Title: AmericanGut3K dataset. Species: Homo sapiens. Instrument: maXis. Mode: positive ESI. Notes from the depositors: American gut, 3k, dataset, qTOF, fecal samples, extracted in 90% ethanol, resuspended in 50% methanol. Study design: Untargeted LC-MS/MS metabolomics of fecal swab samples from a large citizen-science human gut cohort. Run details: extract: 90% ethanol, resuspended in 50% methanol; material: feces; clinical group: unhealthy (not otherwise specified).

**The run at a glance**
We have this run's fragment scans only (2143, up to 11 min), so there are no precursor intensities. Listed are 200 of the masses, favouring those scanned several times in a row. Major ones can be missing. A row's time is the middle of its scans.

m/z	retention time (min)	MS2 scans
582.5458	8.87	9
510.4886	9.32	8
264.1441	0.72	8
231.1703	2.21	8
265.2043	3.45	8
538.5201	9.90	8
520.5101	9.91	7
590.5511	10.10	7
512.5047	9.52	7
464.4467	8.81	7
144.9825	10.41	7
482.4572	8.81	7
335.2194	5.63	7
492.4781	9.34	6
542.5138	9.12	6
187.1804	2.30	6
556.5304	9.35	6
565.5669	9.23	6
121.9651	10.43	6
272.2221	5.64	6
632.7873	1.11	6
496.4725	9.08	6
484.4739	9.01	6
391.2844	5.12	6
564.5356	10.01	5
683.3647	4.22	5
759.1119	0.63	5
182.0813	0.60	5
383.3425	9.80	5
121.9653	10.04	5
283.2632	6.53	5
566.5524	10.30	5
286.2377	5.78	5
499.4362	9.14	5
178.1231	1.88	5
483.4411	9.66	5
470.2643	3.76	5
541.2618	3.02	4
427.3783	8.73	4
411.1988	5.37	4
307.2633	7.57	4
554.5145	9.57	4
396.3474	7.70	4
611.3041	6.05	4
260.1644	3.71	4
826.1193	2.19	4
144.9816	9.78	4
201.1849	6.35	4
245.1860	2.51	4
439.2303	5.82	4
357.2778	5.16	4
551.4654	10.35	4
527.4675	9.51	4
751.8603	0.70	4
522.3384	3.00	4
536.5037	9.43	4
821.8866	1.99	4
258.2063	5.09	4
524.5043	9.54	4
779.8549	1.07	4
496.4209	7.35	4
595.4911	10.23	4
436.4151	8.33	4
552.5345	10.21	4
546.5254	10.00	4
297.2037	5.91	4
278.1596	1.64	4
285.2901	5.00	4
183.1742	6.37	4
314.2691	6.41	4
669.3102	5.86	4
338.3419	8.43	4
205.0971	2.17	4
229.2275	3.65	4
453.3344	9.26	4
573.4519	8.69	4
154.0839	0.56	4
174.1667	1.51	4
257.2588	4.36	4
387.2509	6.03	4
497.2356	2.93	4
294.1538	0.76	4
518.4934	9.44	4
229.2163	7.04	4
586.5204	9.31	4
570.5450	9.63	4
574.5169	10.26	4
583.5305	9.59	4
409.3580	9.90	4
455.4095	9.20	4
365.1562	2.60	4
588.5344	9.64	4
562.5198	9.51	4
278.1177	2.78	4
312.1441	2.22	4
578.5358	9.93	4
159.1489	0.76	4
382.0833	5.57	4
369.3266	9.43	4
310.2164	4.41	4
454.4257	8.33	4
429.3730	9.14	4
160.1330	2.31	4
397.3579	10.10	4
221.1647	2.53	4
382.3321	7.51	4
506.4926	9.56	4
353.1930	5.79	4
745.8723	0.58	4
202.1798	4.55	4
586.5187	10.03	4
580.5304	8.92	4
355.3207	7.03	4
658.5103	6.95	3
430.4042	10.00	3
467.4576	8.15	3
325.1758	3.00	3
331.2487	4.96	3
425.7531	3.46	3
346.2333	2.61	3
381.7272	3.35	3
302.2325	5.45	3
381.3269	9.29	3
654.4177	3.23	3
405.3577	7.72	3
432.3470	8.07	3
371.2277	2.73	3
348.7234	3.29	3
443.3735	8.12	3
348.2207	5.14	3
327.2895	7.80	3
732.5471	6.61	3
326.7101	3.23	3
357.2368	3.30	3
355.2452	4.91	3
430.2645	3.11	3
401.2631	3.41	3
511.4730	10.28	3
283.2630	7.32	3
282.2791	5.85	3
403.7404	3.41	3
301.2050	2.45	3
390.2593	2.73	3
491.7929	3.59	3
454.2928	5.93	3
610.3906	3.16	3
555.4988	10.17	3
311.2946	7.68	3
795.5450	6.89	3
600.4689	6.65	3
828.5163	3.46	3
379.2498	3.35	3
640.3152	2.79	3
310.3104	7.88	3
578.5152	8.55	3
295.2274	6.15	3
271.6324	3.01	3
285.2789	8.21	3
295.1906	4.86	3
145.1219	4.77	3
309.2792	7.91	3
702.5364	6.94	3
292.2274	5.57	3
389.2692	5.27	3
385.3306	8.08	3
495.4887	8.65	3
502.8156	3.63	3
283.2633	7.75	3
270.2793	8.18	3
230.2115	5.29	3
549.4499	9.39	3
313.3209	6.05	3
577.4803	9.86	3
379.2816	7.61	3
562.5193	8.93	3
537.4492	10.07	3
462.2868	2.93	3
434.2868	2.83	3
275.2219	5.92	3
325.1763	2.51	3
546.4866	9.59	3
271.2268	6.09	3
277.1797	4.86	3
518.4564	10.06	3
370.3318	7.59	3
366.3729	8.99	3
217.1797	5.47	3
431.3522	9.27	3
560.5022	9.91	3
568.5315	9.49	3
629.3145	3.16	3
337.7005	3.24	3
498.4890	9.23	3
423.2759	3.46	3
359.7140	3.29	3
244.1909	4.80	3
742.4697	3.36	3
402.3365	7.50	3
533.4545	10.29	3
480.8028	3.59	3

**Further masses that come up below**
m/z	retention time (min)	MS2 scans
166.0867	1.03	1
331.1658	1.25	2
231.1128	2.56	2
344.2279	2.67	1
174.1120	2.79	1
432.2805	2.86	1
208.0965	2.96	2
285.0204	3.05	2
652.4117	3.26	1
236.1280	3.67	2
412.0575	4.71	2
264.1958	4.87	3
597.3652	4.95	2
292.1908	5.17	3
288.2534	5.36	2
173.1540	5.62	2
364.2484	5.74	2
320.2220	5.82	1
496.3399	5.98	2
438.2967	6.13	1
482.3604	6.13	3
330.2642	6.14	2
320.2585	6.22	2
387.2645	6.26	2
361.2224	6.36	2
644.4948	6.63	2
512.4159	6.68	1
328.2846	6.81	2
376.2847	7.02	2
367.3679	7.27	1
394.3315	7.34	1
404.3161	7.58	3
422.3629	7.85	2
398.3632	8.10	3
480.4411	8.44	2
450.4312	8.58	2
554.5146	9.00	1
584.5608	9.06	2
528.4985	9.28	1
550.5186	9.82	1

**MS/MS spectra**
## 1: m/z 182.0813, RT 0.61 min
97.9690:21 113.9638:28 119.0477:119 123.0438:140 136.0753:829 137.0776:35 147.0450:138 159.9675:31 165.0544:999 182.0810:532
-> Neutral formula C9H11NO3 ([M+H]+); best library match Tyrosine, SMILES NC(Cc1ccc(O)cc1)C(=O)O.
Peak assignments:
  123.0438 C7H7O2+ loss of C2H5NO
  136.0753 C8H10NO+ loss of CH2O2
  165.0544 C9H9O3+ loss of NH3
  182.0810 precursor

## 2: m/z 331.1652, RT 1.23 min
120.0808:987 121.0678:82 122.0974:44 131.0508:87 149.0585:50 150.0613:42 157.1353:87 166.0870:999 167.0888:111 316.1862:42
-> Phenylalanine, C9H11NO2, [2M+H]+, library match (level 2). SMILES C(=O)(O)C(N)Cc1ccccc1. Belongs to Organic acids and derivatives / Carboxylic acids and derivatives.
Peak assignments:
  120.0808 C8H10N+ phenylalanine immonium
  149.0585 C9H9O2+ (piece *C(Cc1ccccc1)C(=O)O)

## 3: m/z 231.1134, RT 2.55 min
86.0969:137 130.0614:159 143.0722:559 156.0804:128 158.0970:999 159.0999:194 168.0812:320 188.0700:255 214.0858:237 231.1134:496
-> Likely Tetrahydroharman-3-carboxylic acid, CC1NC(C(=O)O)Cc2c1[nH]c1ccccc21 (C13H14N2O2, [M+H]+).
Structure candidates for C13H14N2O2 [M+H]+, most likely first:
  81% Tetrahydroharman-3-carboxylic acid, CC1NC(C(=O)O)Cc2c1[nH]c1ccccc21
  19% none of these
Peak assignments:
  143.0722 C10H9N+•
  156.0804 C11H10N+ loss of C2H5NO2
  158.0970 C11H12N+ loss of C2H3NO2
  168.0812 C12H10N+ loss of CH5NO2
  188.0700 C11H10NO2+ loss of C2H5N
  214.0858 C13H12NO2+ loss of NH3
  231.1134 precursor

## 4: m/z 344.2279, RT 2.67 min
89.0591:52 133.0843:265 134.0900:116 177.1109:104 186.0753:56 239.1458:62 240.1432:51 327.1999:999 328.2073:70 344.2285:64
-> [M+NH4]+ of C14H30O8; best candidate, uncertain: heptaethylene glycol, OCCOCCOCCOCCOCCOCCOCCO. The call may need more than this one scan.
Structure candidates for C14H30O8 [M+NH4]+, most likely first:
  62% heptaethylene glycol, OCCOCCOCCOCCOCCOCCOCCO
  38% none of these
Peak assignments:
  89.0591 C4H9O2+
  177.1109 C8H17O4+
  186.0753 C8H12NO4+
  240.1432 C9H22NO6+ loss of C5H12O2
  327.1999 C14H31O8+ loss of NH3
  344.2285 precursor

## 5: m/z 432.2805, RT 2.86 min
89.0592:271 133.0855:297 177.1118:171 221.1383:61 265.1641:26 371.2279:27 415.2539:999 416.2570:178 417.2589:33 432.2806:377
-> Likely Nonaethylene glycol, OCCOCCOCCOCCOCCOCCOCCOCCOCCO (C18H38O10, [M+NH4]+). Likely class: Organooxygen compounds.
Structure candidates for C18H38O10 [M+NH4]+, most likely first:
  87% Nonaethylene glycol, OCCOCCOCCOCCOCCOCCOCCOCCOCCO
  13% none of these
Peak assignments:
  89.0592 C4H9O2+ (piece *CCOCCO)
  133.0855 C6H13O3+ (piece *CCOCCOCCO)
  177.1118 C8H17O4+ (piece *CCOCCOCCOCCO)
  221.1383 C10H21O5+ (piece *CCOCCOCCOCCOCCO)
  415.2539 C18H39O10+ loss of NH3
  432.2806 precursor

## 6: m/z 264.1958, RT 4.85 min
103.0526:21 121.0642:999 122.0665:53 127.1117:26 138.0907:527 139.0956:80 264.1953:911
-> C16H25NO2, [M+H]+, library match (level 2). SMILES C(CCC)CCCC(=O)NCCc1ccc(O)cc1.
Peak assignments:
  121.0642 C8H9O+ loss of C8H17NO
  127.1117 C8H15O+ loss of C8H11NO
  138.0907 C8H12NO+ loss of C8H14O
  264.1953 precursor

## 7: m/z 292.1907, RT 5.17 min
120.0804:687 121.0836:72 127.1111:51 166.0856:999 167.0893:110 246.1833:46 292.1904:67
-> [M+H]+ of Phe-C8:0 (C17H25NO3); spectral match. CCCCCCCC(=O)NC(Cc1ccccc1)C(=O)O.
Peak assignments:
  120.0804 C8H10N+ phenylalanine immonium
  127.1111 C8H15O+ (piece *C(=O)CCCCCCC)
  166.0856 C9H12NO2+ (piece *NC(Cc1ccccc1)C(=O)O)
  292.1904 precursor

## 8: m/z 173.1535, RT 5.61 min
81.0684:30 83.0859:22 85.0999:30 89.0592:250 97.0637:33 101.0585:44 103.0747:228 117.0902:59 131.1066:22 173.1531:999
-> [M+H]+ of C10H20O2; best candidate, uncertain: Capric acid, CCCCCCCCCC(=O)O. Likely class: Fatty Acyls.
Structure candidates for C10H20O2 [M+H]+, most likely first:
  62% Capric acid, CCCCCCCCCC(=O)O
  38% none of these
Peak assignments:
  83.0859 C6H11+ loss of C4H10O2
  101.0585 C5H9O2+ loss of C5H12
  103.0747 C5H11O2+ loss of C5H10
  117.0902 C6H13O2+ loss of C4H8
  131.1066 C7H15O2+ loss of C3H6
  173.1531 precursor

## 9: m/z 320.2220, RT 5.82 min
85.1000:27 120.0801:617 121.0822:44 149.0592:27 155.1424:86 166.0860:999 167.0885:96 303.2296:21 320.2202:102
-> [M+H]+, C19H29NO3, CCCCCCCCCC(=O)NC(Cc1ccccc1)C(=O)O, Phe-C10:0 [level 2].
Peak assignments:
  85.1000 C6H13+
  120.0801 C8H10N+ phenylalanine immonium
  149.0592 C9H9O2+ (piece *C(Cc1ccccc1)C(=O)O)
  155.1424 C10H19O+ (piece *C(=O)CCCCCCCCC)
  166.0860 C9H12NO2+ (piece *NC(Cc1ccccc1)C(=O)O)
  320.2202 precursor

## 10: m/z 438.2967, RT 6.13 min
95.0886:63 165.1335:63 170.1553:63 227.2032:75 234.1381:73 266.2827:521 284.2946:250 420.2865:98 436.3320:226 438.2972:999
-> Tentatively the lipid LPE O-16:1 (C21H44NO6P, [M+H]+). This scan alone may not settle the call.
Peak assignments:
  266.2827 C18H36N+ loss of C3H9O6P
  284.2946 C18H38NO+ loss of C3H7O5P
  420.2865 C21H43NO5P+ loss of H2O
  438.2972 precursor

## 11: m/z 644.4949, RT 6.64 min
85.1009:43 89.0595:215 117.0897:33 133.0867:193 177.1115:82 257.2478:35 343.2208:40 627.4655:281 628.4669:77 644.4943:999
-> Tentatively CCCCCCCCCCCCOCCOCCOCCOCCOCCOCCOCCOCCOCCOCCO or a related isomer (C32H66O11, [M+NH4]+). This scan alone may not settle the call.
Peak assignments:
  85.1009 C6H13+
  89.0595 C4H9O2+
  117.0897 C6H13O2+
  177.1115 C8H17O4+
  627.4655 C32H67O11+ loss of NH3
  644.4943 precursor

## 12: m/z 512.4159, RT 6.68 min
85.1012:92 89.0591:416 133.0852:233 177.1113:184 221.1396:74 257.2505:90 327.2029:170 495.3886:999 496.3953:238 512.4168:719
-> Tentatively Dodecylheptaglycol, CCCCCCCCCCCCOCCOCCOCCOCCOCCOCCOCCO or a related isomer (C26H54O8, [M+NH4]+). Likely class: Organooxygen compounds.
Peak assignments:
  85.1012 C6H13+
  89.0591 C4H9O2+
  133.0852 C6H13O3+
  177.1113 C8H17O4+
  495.3886 C26H55O8+ loss of NH3
  512.4168 precursor

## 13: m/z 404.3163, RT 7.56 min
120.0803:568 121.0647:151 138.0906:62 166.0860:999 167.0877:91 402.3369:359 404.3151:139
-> Tentatively Phe-C16:0, CCCCCCCCCCCCCCCC(=O)NC(Cc1ccccc1)C(=O)O or a related isomer (C25H41NO3, [M+H]+). Likely class: Carboxylic acids and derivatives.
Peak assignments:
  120.0803 C8H10N+
  121.0647 C8H9O+
  138.0906 C8H12NO+
  166.0860 C9H12NO2+
  404.3151 precursor

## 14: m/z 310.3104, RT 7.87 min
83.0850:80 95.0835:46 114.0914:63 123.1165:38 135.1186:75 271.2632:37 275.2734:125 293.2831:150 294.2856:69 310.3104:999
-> Probably FA 20:1 amide, C20H39NO, as [M+H]+.

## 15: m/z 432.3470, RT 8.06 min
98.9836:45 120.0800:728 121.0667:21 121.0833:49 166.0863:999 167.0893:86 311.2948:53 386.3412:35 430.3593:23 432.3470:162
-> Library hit: CCCCCCCCCCCCCCCCCC(=O)NC(Cc1ccccc1)C(=O)O; C27H45NO3; [M+H]+. Chain isomers are possible.
Peak assignments:
  120.0800 C8H10N+
  166.0863 C9H12NO2+
  432.3470 precursor

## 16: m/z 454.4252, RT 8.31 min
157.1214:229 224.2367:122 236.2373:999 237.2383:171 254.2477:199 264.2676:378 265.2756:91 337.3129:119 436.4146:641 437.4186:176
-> [M+H]+ of Cer 28:1;O2, C28H55NO3 (rule-based lipid annotation).
Peak assignments:
  157.1214 C9H17O2+
  224.2367 C15H30N+
  236.2373 C16H30N+
  254.2477 C16H32NO+
  264.2676 C18H34N+ loss of C10H22O3
  436.4146 C28H54NO2+ loss of H2O

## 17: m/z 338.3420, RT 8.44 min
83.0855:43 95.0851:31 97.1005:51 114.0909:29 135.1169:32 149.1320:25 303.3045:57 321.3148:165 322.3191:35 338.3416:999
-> [M+H]+ of FA 22:1 amide, C22H43NO; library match, given at the level the spectrum supports. Double-bond position and branching are not determined. Compound class: fatty acid amide.
Peak assignments:
  83.0855 C6H11+
  95.0851 C7H11+
  97.1005 C7H13+
  114.0909 C6H12NO+
  135.1169 C10H15+
  149.1320 C11H17+
  303.3045 C22H39+ loss of H2O + NH3
  321.3148 C22H41O+ loss of NH3
  338.3416 precursor

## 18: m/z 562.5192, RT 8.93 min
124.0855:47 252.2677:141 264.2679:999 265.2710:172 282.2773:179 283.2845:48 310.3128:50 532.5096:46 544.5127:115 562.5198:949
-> Lipid: Cer 18:1;O2/18:2 (C36H67NO3, [M+H]+).
Peak assignments:
  252.2677 C17H34N+
  264.2679 C18H34N+

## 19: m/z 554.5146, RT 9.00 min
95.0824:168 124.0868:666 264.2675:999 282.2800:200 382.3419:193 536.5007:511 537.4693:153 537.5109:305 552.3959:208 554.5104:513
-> Probably Cer 34:1;O3, C34H67NO4, as [M+H]+.

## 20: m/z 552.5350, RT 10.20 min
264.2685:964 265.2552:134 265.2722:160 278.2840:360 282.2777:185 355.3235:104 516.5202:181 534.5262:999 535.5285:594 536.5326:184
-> Fragments are those of a ceramide. Mass fits Cer 35:1;O2, C35H69NO3, as [M+H]+. Sum composition; the individual chains are not resolved.
Peak assignments:
  264.2685 C18H34N+
  278.2840 C19H36N+
  282.2777 C18H36NO+

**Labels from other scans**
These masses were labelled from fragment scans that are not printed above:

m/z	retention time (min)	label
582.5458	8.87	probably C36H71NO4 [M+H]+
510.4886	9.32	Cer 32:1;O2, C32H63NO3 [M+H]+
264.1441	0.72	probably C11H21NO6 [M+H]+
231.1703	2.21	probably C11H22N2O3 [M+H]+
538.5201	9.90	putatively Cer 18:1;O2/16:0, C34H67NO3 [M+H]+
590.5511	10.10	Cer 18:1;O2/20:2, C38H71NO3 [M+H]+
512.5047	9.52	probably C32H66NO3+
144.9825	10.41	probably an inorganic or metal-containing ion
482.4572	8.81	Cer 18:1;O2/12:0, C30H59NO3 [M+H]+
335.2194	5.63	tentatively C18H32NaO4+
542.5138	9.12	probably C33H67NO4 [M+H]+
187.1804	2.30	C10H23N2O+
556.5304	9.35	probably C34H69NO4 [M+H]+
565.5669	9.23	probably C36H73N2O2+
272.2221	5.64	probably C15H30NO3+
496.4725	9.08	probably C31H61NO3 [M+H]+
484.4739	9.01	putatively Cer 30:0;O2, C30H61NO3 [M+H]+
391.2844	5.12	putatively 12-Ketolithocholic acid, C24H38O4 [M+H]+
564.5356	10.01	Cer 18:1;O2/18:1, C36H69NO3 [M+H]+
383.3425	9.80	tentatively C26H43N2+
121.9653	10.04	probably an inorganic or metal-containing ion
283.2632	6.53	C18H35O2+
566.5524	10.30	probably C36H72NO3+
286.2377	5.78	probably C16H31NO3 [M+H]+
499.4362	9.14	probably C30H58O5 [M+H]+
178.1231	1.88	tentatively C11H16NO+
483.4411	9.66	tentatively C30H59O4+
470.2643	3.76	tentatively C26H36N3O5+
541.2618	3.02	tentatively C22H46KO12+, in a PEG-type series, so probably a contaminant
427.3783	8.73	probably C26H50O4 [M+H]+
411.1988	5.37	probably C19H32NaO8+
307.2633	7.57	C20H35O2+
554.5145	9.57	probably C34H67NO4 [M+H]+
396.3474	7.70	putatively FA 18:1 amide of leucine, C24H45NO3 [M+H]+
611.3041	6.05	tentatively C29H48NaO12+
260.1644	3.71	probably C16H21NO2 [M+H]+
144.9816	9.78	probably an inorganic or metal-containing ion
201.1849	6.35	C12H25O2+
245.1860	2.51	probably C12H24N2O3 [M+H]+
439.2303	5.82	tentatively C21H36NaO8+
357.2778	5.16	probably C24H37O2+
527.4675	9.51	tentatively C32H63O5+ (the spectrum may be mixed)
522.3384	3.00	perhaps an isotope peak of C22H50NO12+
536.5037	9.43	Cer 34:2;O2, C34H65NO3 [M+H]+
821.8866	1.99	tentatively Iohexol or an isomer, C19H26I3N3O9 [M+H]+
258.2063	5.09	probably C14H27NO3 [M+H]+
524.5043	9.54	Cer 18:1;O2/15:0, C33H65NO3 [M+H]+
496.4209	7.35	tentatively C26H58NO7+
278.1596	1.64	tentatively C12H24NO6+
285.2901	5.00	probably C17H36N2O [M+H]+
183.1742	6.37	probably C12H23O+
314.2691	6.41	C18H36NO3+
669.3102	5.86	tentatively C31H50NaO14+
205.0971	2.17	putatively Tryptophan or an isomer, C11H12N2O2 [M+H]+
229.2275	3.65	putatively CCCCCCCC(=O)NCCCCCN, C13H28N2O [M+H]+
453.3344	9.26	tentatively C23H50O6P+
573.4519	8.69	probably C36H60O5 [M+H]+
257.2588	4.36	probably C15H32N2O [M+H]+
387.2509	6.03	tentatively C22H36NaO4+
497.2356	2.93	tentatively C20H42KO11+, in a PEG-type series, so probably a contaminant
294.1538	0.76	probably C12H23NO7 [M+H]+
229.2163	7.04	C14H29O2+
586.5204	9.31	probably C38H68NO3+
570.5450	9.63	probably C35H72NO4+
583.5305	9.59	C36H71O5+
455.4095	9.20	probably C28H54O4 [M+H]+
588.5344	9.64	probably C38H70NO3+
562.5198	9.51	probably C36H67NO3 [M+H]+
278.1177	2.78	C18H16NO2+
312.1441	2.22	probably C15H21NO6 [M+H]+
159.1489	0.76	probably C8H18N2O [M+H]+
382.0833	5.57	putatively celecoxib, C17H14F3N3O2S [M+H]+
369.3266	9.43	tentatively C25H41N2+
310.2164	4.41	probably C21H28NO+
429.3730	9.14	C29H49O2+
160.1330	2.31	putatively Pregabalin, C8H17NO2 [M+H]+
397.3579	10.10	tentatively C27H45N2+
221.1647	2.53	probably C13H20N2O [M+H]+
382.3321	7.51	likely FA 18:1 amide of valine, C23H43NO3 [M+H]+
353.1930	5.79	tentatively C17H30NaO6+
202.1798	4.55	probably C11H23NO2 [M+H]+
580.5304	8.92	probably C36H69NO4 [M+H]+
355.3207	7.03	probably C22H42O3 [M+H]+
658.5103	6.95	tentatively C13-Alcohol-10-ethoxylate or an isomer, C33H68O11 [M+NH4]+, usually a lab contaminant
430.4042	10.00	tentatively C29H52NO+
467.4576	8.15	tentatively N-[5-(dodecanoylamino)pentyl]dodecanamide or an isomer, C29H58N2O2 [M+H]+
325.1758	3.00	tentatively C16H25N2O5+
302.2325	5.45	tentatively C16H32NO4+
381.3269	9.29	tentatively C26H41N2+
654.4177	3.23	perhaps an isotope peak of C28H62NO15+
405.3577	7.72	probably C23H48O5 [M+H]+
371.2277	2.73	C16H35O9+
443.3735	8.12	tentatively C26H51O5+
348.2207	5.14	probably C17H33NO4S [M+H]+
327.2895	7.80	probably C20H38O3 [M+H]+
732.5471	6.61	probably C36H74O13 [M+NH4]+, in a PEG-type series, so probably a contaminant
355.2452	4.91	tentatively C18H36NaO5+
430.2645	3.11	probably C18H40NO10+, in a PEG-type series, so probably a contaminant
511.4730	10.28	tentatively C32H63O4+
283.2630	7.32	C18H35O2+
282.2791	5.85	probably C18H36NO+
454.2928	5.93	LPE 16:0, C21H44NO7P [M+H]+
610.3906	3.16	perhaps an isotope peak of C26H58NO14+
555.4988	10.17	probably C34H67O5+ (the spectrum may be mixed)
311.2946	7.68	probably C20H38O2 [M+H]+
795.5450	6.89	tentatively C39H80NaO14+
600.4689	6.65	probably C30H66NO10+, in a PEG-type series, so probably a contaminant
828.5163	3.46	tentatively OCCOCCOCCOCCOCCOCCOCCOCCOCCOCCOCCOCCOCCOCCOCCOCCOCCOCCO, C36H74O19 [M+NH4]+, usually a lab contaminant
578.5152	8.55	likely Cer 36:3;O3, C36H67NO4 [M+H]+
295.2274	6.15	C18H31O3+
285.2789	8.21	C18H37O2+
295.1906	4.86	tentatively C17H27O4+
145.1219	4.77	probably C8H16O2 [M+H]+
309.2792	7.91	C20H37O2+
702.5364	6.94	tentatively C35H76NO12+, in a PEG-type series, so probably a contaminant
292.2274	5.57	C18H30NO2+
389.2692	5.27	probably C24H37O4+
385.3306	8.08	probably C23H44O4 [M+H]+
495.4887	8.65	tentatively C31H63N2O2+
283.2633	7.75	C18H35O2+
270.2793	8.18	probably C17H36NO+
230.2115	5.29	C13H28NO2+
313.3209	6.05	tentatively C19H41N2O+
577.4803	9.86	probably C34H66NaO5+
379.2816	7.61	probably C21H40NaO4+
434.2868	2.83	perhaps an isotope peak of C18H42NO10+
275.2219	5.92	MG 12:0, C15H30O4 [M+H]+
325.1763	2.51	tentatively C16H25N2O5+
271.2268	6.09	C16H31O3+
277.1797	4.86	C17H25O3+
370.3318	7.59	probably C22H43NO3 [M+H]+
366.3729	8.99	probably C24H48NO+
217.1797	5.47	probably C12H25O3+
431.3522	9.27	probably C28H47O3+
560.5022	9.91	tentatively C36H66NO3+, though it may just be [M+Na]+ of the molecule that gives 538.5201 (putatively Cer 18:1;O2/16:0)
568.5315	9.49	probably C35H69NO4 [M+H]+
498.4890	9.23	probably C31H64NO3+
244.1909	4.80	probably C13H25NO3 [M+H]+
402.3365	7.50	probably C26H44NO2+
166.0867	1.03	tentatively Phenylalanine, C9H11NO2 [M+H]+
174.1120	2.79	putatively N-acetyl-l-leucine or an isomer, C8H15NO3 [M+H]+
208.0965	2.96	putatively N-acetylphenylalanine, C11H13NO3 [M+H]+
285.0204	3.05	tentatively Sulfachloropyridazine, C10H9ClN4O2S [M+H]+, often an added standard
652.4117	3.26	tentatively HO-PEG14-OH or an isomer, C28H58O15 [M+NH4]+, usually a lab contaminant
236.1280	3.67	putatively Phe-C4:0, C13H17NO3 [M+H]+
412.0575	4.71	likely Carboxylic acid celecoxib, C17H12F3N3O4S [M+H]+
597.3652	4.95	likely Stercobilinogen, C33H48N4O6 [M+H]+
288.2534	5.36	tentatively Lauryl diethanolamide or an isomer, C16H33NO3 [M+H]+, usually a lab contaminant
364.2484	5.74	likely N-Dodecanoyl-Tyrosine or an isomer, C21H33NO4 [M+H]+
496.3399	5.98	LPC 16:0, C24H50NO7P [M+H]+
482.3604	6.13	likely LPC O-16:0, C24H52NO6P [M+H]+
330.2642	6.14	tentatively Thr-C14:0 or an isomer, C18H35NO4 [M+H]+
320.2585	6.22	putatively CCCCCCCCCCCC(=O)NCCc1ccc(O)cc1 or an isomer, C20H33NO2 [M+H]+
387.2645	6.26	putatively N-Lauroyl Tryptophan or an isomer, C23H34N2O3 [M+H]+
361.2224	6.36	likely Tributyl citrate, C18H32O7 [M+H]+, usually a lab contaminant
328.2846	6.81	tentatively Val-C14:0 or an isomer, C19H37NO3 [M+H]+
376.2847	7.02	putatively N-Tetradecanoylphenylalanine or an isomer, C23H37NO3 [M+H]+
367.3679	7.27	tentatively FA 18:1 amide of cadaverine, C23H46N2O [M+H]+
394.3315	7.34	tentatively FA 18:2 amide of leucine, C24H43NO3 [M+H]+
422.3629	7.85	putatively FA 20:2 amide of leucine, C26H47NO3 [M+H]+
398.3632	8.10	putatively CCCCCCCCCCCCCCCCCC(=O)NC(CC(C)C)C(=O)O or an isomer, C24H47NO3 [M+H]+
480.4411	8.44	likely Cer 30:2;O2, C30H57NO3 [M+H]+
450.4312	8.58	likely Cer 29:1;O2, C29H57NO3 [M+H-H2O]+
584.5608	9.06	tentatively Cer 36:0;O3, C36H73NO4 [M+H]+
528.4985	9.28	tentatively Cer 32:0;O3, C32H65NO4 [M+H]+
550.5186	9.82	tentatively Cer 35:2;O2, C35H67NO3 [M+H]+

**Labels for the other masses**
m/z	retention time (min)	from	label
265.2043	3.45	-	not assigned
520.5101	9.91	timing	probably [M+H-H2O]+ of the molecule that gives 538.5201 (putatively Cer 18:1;O2/16:0)
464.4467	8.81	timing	probably [M+H-H2O]+ of the molecule that gives 482.4572 (Cer 18:1;O2/12:0)
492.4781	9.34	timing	probably [M+H-H2O]+ of the molecule that gives 510.4886 (Cer 32:1;O2)
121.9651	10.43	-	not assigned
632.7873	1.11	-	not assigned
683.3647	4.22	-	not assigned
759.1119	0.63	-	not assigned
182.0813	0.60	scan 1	putatively Tyrosine, C9H11NO3 [M+H]+
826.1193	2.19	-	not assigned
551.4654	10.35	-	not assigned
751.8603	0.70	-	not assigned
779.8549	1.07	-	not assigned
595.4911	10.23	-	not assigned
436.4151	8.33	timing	probably [M+H-H2O]+ of the molecule that gives 454.4257 (Cer 28:1;O2)
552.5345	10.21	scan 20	Cer 35:1;O2, C35H69NO3 [M+H]+
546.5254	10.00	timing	probably [M+H-H2O]+ of the molecule that gives 564.5356 (Cer 18:1;O2/18:1)
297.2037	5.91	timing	probably [M+Na]+ of the molecule that gives 275.2219 (MG 12:0)
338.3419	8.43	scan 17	putatively FA 22:1 amide, C22H43NO [M+H]+, usually a lab contaminant
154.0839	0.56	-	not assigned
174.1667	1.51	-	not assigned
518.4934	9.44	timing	probably [M+H-H2O]+ of the molecule that gives 536.5037 (Cer 34:2;O2)
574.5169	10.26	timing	probably [M+Na]+ of the molecule that gives 552.5345 (Cer 35:1;O2)
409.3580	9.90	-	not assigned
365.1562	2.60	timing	probably [M+K]+ of the molecule that gives 344.2279 (tentatively heptaethylene glycol), usually a lab contaminant
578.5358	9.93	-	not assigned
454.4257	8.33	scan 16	Cer 28:1;O2, C28H55NO3 [M+H]+
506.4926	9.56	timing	probably [M+H-H2O]+ of the molecule that gives 524.5043 (Cer 18:1;O2/15:0)
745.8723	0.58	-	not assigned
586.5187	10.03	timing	probably [M+Na]+ of the molecule that gives 564.5356 (Cer 18:1;O2/18:1)
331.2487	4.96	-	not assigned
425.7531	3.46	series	probably an ethoxylated polymer, one of a series with steps of C2H4O
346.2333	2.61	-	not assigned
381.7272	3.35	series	probably an ethoxylated polymer, one of a series with steps of C2H4O
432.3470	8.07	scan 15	putatively CCCCCCCCCCCCCCCCCC(=O)NC(Cc1ccccc1)C(=O)O or an isomer, C27H45NO3 [M+H]+
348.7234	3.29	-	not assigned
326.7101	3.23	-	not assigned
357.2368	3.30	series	probably an ethoxylated polymer, one of a series with steps of C2H4O
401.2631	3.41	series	probably an ethoxylated polymer, one of a series with steps of C2H4O
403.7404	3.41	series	probably an ethoxylated polymer, one of a series with steps of C2H4O
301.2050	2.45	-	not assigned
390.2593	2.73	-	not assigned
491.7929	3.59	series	probably an ethoxylated polymer, one of a series with steps of C2H4O
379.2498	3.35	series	probably an ethoxylated polymer, one of a series with steps of C2H4O
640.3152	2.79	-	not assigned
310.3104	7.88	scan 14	likely FA 20:1 amide, C20H39NO [M+H]+
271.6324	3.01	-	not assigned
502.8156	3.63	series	probably an ethoxylated polymer, one of a series with steps of C2H4O
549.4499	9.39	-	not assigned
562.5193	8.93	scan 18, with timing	Cer 18:1;O2/18:2, C36H67NO3 [M+H]+, though it may just be [M+H-H2O]+ of the molecule that gives 580.5304 (C36H69NO4)
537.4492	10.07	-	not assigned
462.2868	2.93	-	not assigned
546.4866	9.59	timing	probably [M+Na]+ of the molecule that gives 524.5043 (Cer 18:1;O2/15:0)
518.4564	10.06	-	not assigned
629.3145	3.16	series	probably an ethoxylated polymer, one of a series with steps of C2H4O
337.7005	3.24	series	probably an ethoxylated polymer, one of a series with steps of C2H4O
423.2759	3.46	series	probably an ethoxylated polymer, one of a series with steps of C2H4O
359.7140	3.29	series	probably an ethoxylated polymer, one of a series with steps of C2H4O
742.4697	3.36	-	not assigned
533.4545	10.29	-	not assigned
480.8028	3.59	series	probably an ethoxylated polymer, one of a series with steps of C2H4O
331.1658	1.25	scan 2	putatively Phenylalanine, C9H11NO2 [2M+H]+
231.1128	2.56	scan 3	likely Tetrahydroharman-3-carboxylic acid, C13H14N2O2 [M+H]+
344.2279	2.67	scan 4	tentatively heptaethylene glycol, C14H30O8 [M+NH4]+, usually a lab contaminant
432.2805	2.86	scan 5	likely Nonaethylene glycol, C18H38O10 [M+NH4]+, usually a lab contaminant
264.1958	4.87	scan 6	putatively CCCCCCCC(=O)NCCc1ccc(O)cc1, C16H25NO2 [M+H]+
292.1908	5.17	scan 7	putatively Phe-C8:0, C17H25NO3 [M+H]+
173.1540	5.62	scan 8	tentatively Capric acid, C10H20O2 [M+H]+
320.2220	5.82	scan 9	putatively Phe-C10:0, C19H29NO3 [M+H]+
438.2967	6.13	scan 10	tentatively LPE O-16:1, C21H44NO6P [M+H]+
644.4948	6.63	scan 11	tentatively CCCCCCCCCCCCOCCOCCOCCOCCOCCOCCOCCOCCOCCOCCO or an isomer, C32H66O11 [M+NH4]+, usually a lab contaminant
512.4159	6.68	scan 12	tentatively Dodecylheptaglycol or an isomer, C26H54O8 [M+NH4]+, usually a lab contaminant
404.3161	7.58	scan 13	tentatively Phe-C16:0 or an isomer, C25H41NO3 [M+H]+
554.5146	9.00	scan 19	likely Cer 34:1;O3, C34H67NO4 [M+H]+

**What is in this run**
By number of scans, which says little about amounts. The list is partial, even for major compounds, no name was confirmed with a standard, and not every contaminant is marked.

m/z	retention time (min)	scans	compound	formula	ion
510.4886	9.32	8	Cer 32:1;O2	C32H63NO3	[M+H]+
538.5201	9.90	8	putatively Cer 18:1;O2/16:0	C34H67NO3	[M+H]+
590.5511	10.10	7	Cer 18:1;O2/20:2	C38H71NO3	[M+H]+
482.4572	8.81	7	Cer 18:1;O2/12:0	C30H59NO3	[M+H]+
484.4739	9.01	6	putatively Cer 30:0;O2	C30H61NO3	[M+H]+
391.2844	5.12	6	putatively 12-Ketolithocholic acid	C24H38O4	[M+H]+
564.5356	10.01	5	Cer 18:1;O2/18:1	C36H69NO3	[M+H]+
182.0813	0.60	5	putatively Tyrosine	C9H11NO3	[M+H]+
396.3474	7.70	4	putatively FA 18:1 amide of leucine	C24H45NO3	[M+H]+
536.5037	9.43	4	Cer 34:2;O2	C34H65NO3	[M+H]+
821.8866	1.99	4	tentatively Iohexol or an isomer	C19H26I3N3O9	[M+H]+
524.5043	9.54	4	Cer 18:1;O2/15:0	C33H65NO3	[M+H]+
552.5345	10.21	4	Cer 35:1;O2	C35H69NO3	[M+H]+
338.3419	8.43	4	putatively FA 22:1 amide, usually a lab contaminant	C22H43NO	[M+H]+
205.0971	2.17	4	putatively Tryptophan or an isomer	C11H12N2O2	[M+H]+
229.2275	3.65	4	putatively CCCCCCCC(=O)NCCCCCN	C13H28N2O	[M+H]+
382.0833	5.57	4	putatively celecoxib	C17H14F3N3O2S	[M+H]+
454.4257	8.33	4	Cer 28:1;O2	C28H55NO3	[M+H]+
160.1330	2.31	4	putatively Pregabalin	C8H17NO2	[M+H]+
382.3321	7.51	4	likely FA 18:1 amide of valine	C23H43NO3	[M+H]+
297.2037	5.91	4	MG 12:0	C15H30O4	probably [M+Na]+
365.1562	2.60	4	tentatively heptaethylene glycol, usually a lab contaminant	C14H30O8	probably [M+K]+
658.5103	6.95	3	tentatively C13-Alcohol-10-ethoxylate or an isomer, usually a lab contaminant	C33H68O11	[M+NH4]+
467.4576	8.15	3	tentatively N-[5-(dodecanoylamino)pentyl]dodecanamide or an isomer	C29H58N2O2	[M+H]+
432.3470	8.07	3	putatively CCCCCCCCCCCCCCCCCC(=O)NC(Cc1ccccc1)C(=O)O or an isomer	C27H45NO3	[M+H]+
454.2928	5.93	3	LPE 16:0	C21H44NO7P	[M+H]+
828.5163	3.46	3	tentatively OCCOCCOCCOCCOCCOCCOCCOCCOCCOCCOCCOCCOCCOCCOCCOCCOCCOCCO, usually a lab contaminant	C36H74O19	[M+NH4]+
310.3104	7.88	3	likely FA 20:1 amide	C20H39NO	[M+H]+
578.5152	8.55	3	likely Cer 36:3;O3	C36H67NO4	[M+H]+
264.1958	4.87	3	putatively CCCCCCCC(=O)NCCc1ccc(O)cc1	C16H25NO2	[M+H]+
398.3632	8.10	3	putatively CCCCCCCCCCCCCCCCCC(=O)NC(CC(C)C)C(=O)O or an isomer	C24H47NO3	[M+H]+
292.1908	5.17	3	putatively Phe-C8:0	C17H25NO3	[M+H]+
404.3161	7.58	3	tentatively Phe-C16:0 or an isomer	C25H41NO3	[M+H]+
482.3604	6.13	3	likely LPC O-16:0	C24H52NO6P	[M+H]+
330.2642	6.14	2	tentatively Thr-C14:0 or an isomer	C18H35NO4	[M+H]+
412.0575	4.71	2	likely Carboxylic acid celecoxib	C17H12F3N3O4S	[M+H]+
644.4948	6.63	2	tentatively CCCCCCCCCCCCOCCOCCOCCOCCOCCOCCOCCOCCOCCOCCO or an isomer, usually a lab contaminant	C32H66O11	[M+NH4]+
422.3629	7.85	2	putatively FA 20:2 amide of leucine	C26H47NO3	[M+H]+
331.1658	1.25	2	putatively Phenylalanine	C9H11NO2	[2M+H]+
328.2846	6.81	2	tentatively Val-C14:0 or an isomer	C19H37NO3	[M+H]+
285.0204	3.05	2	tentatively Sulfachloropyridazine, often an added standard	C10H9ClN4O2S	[M+H]+
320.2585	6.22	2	putatively CCCCCCCCCCCC(=O)NCCc1ccc(O)cc1 or an isomer	C20H33NO2	[M+H]+
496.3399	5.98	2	LPC 16:0	C24H50NO7P	[M+H]+
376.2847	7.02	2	putatively N-Tetradecanoylphenylalanine or an isomer	C23H37NO3	[M+H]+
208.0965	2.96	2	putatively N-acetylphenylalanine	C11H13NO3	[M+H]+
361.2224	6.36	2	likely Tributyl citrate, usually a lab contaminant	C18H32O7	[M+H]+
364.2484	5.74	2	likely N-Dodecanoyl-Tyrosine or an isomer	C21H33NO4	[M+H]+
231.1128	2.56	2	likely Tetrahydroharman-3-carboxylic acid	C13H14N2O2	[M+H]+
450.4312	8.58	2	likely Cer 29:1;O2	C29H57NO3	[M+H-H2O]+
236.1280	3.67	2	putatively Phe-C4:0	C13H17NO3	[M+H]+
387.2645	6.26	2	putatively N-Lauroyl Tryptophan or an isomer	C23H34N2O3	[M+H]+
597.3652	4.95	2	likely Stercobilinogen	C33H48N4O6	[M+H]+
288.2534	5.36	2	tentatively Lauryl diethanolamide or an isomer, usually a lab contaminant	C16H33NO3	[M+H]+
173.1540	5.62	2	tentatively Capric acid	C10H20O2	[M+H]+
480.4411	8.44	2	likely Cer 30:2;O2	C30H57NO3	[M+H]+
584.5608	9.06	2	tentatively Cer 36:0;O3	C36H73NO4	[M+H]+
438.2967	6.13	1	tentatively LPE O-16:1	C21H44NO6P	[M+H]+
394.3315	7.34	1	tentatively FA 18:2 amide of leucine	C24H43NO3	[M+H]+
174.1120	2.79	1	putatively N-acetyl-l-leucine or an isomer	C8H15NO3	[M+H]+
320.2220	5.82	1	putatively Phe-C10:0	C19H29NO3	[M+H]+
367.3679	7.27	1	tentatively FA 18:1 amide of cadaverine	C23H46N2O	[M+H]+
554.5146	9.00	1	likely Cer 34:1;O3	C34H67NO4	[M+H]+
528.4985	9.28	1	tentatively Cer 32:0;O3	C32H65NO4	[M+H]+
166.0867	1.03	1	tentatively Phenylalanine	C9H11NO2	[M+H]+
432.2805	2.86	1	likely Nonaethylene glycol, usually a lab contaminant	C18H38O10	[M+NH4]+
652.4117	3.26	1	tentatively HO-PEG14-OH or an isomer, usually a lab contaminant	C28H58O15	[M+NH4]+
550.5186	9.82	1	tentatively Cer 35:2;O2	C35H67NO3	[M+H]+
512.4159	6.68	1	tentatively Dodecylheptaglycol or an isomer, usually a lab contaminant	C26H54O8	[M+NH4]+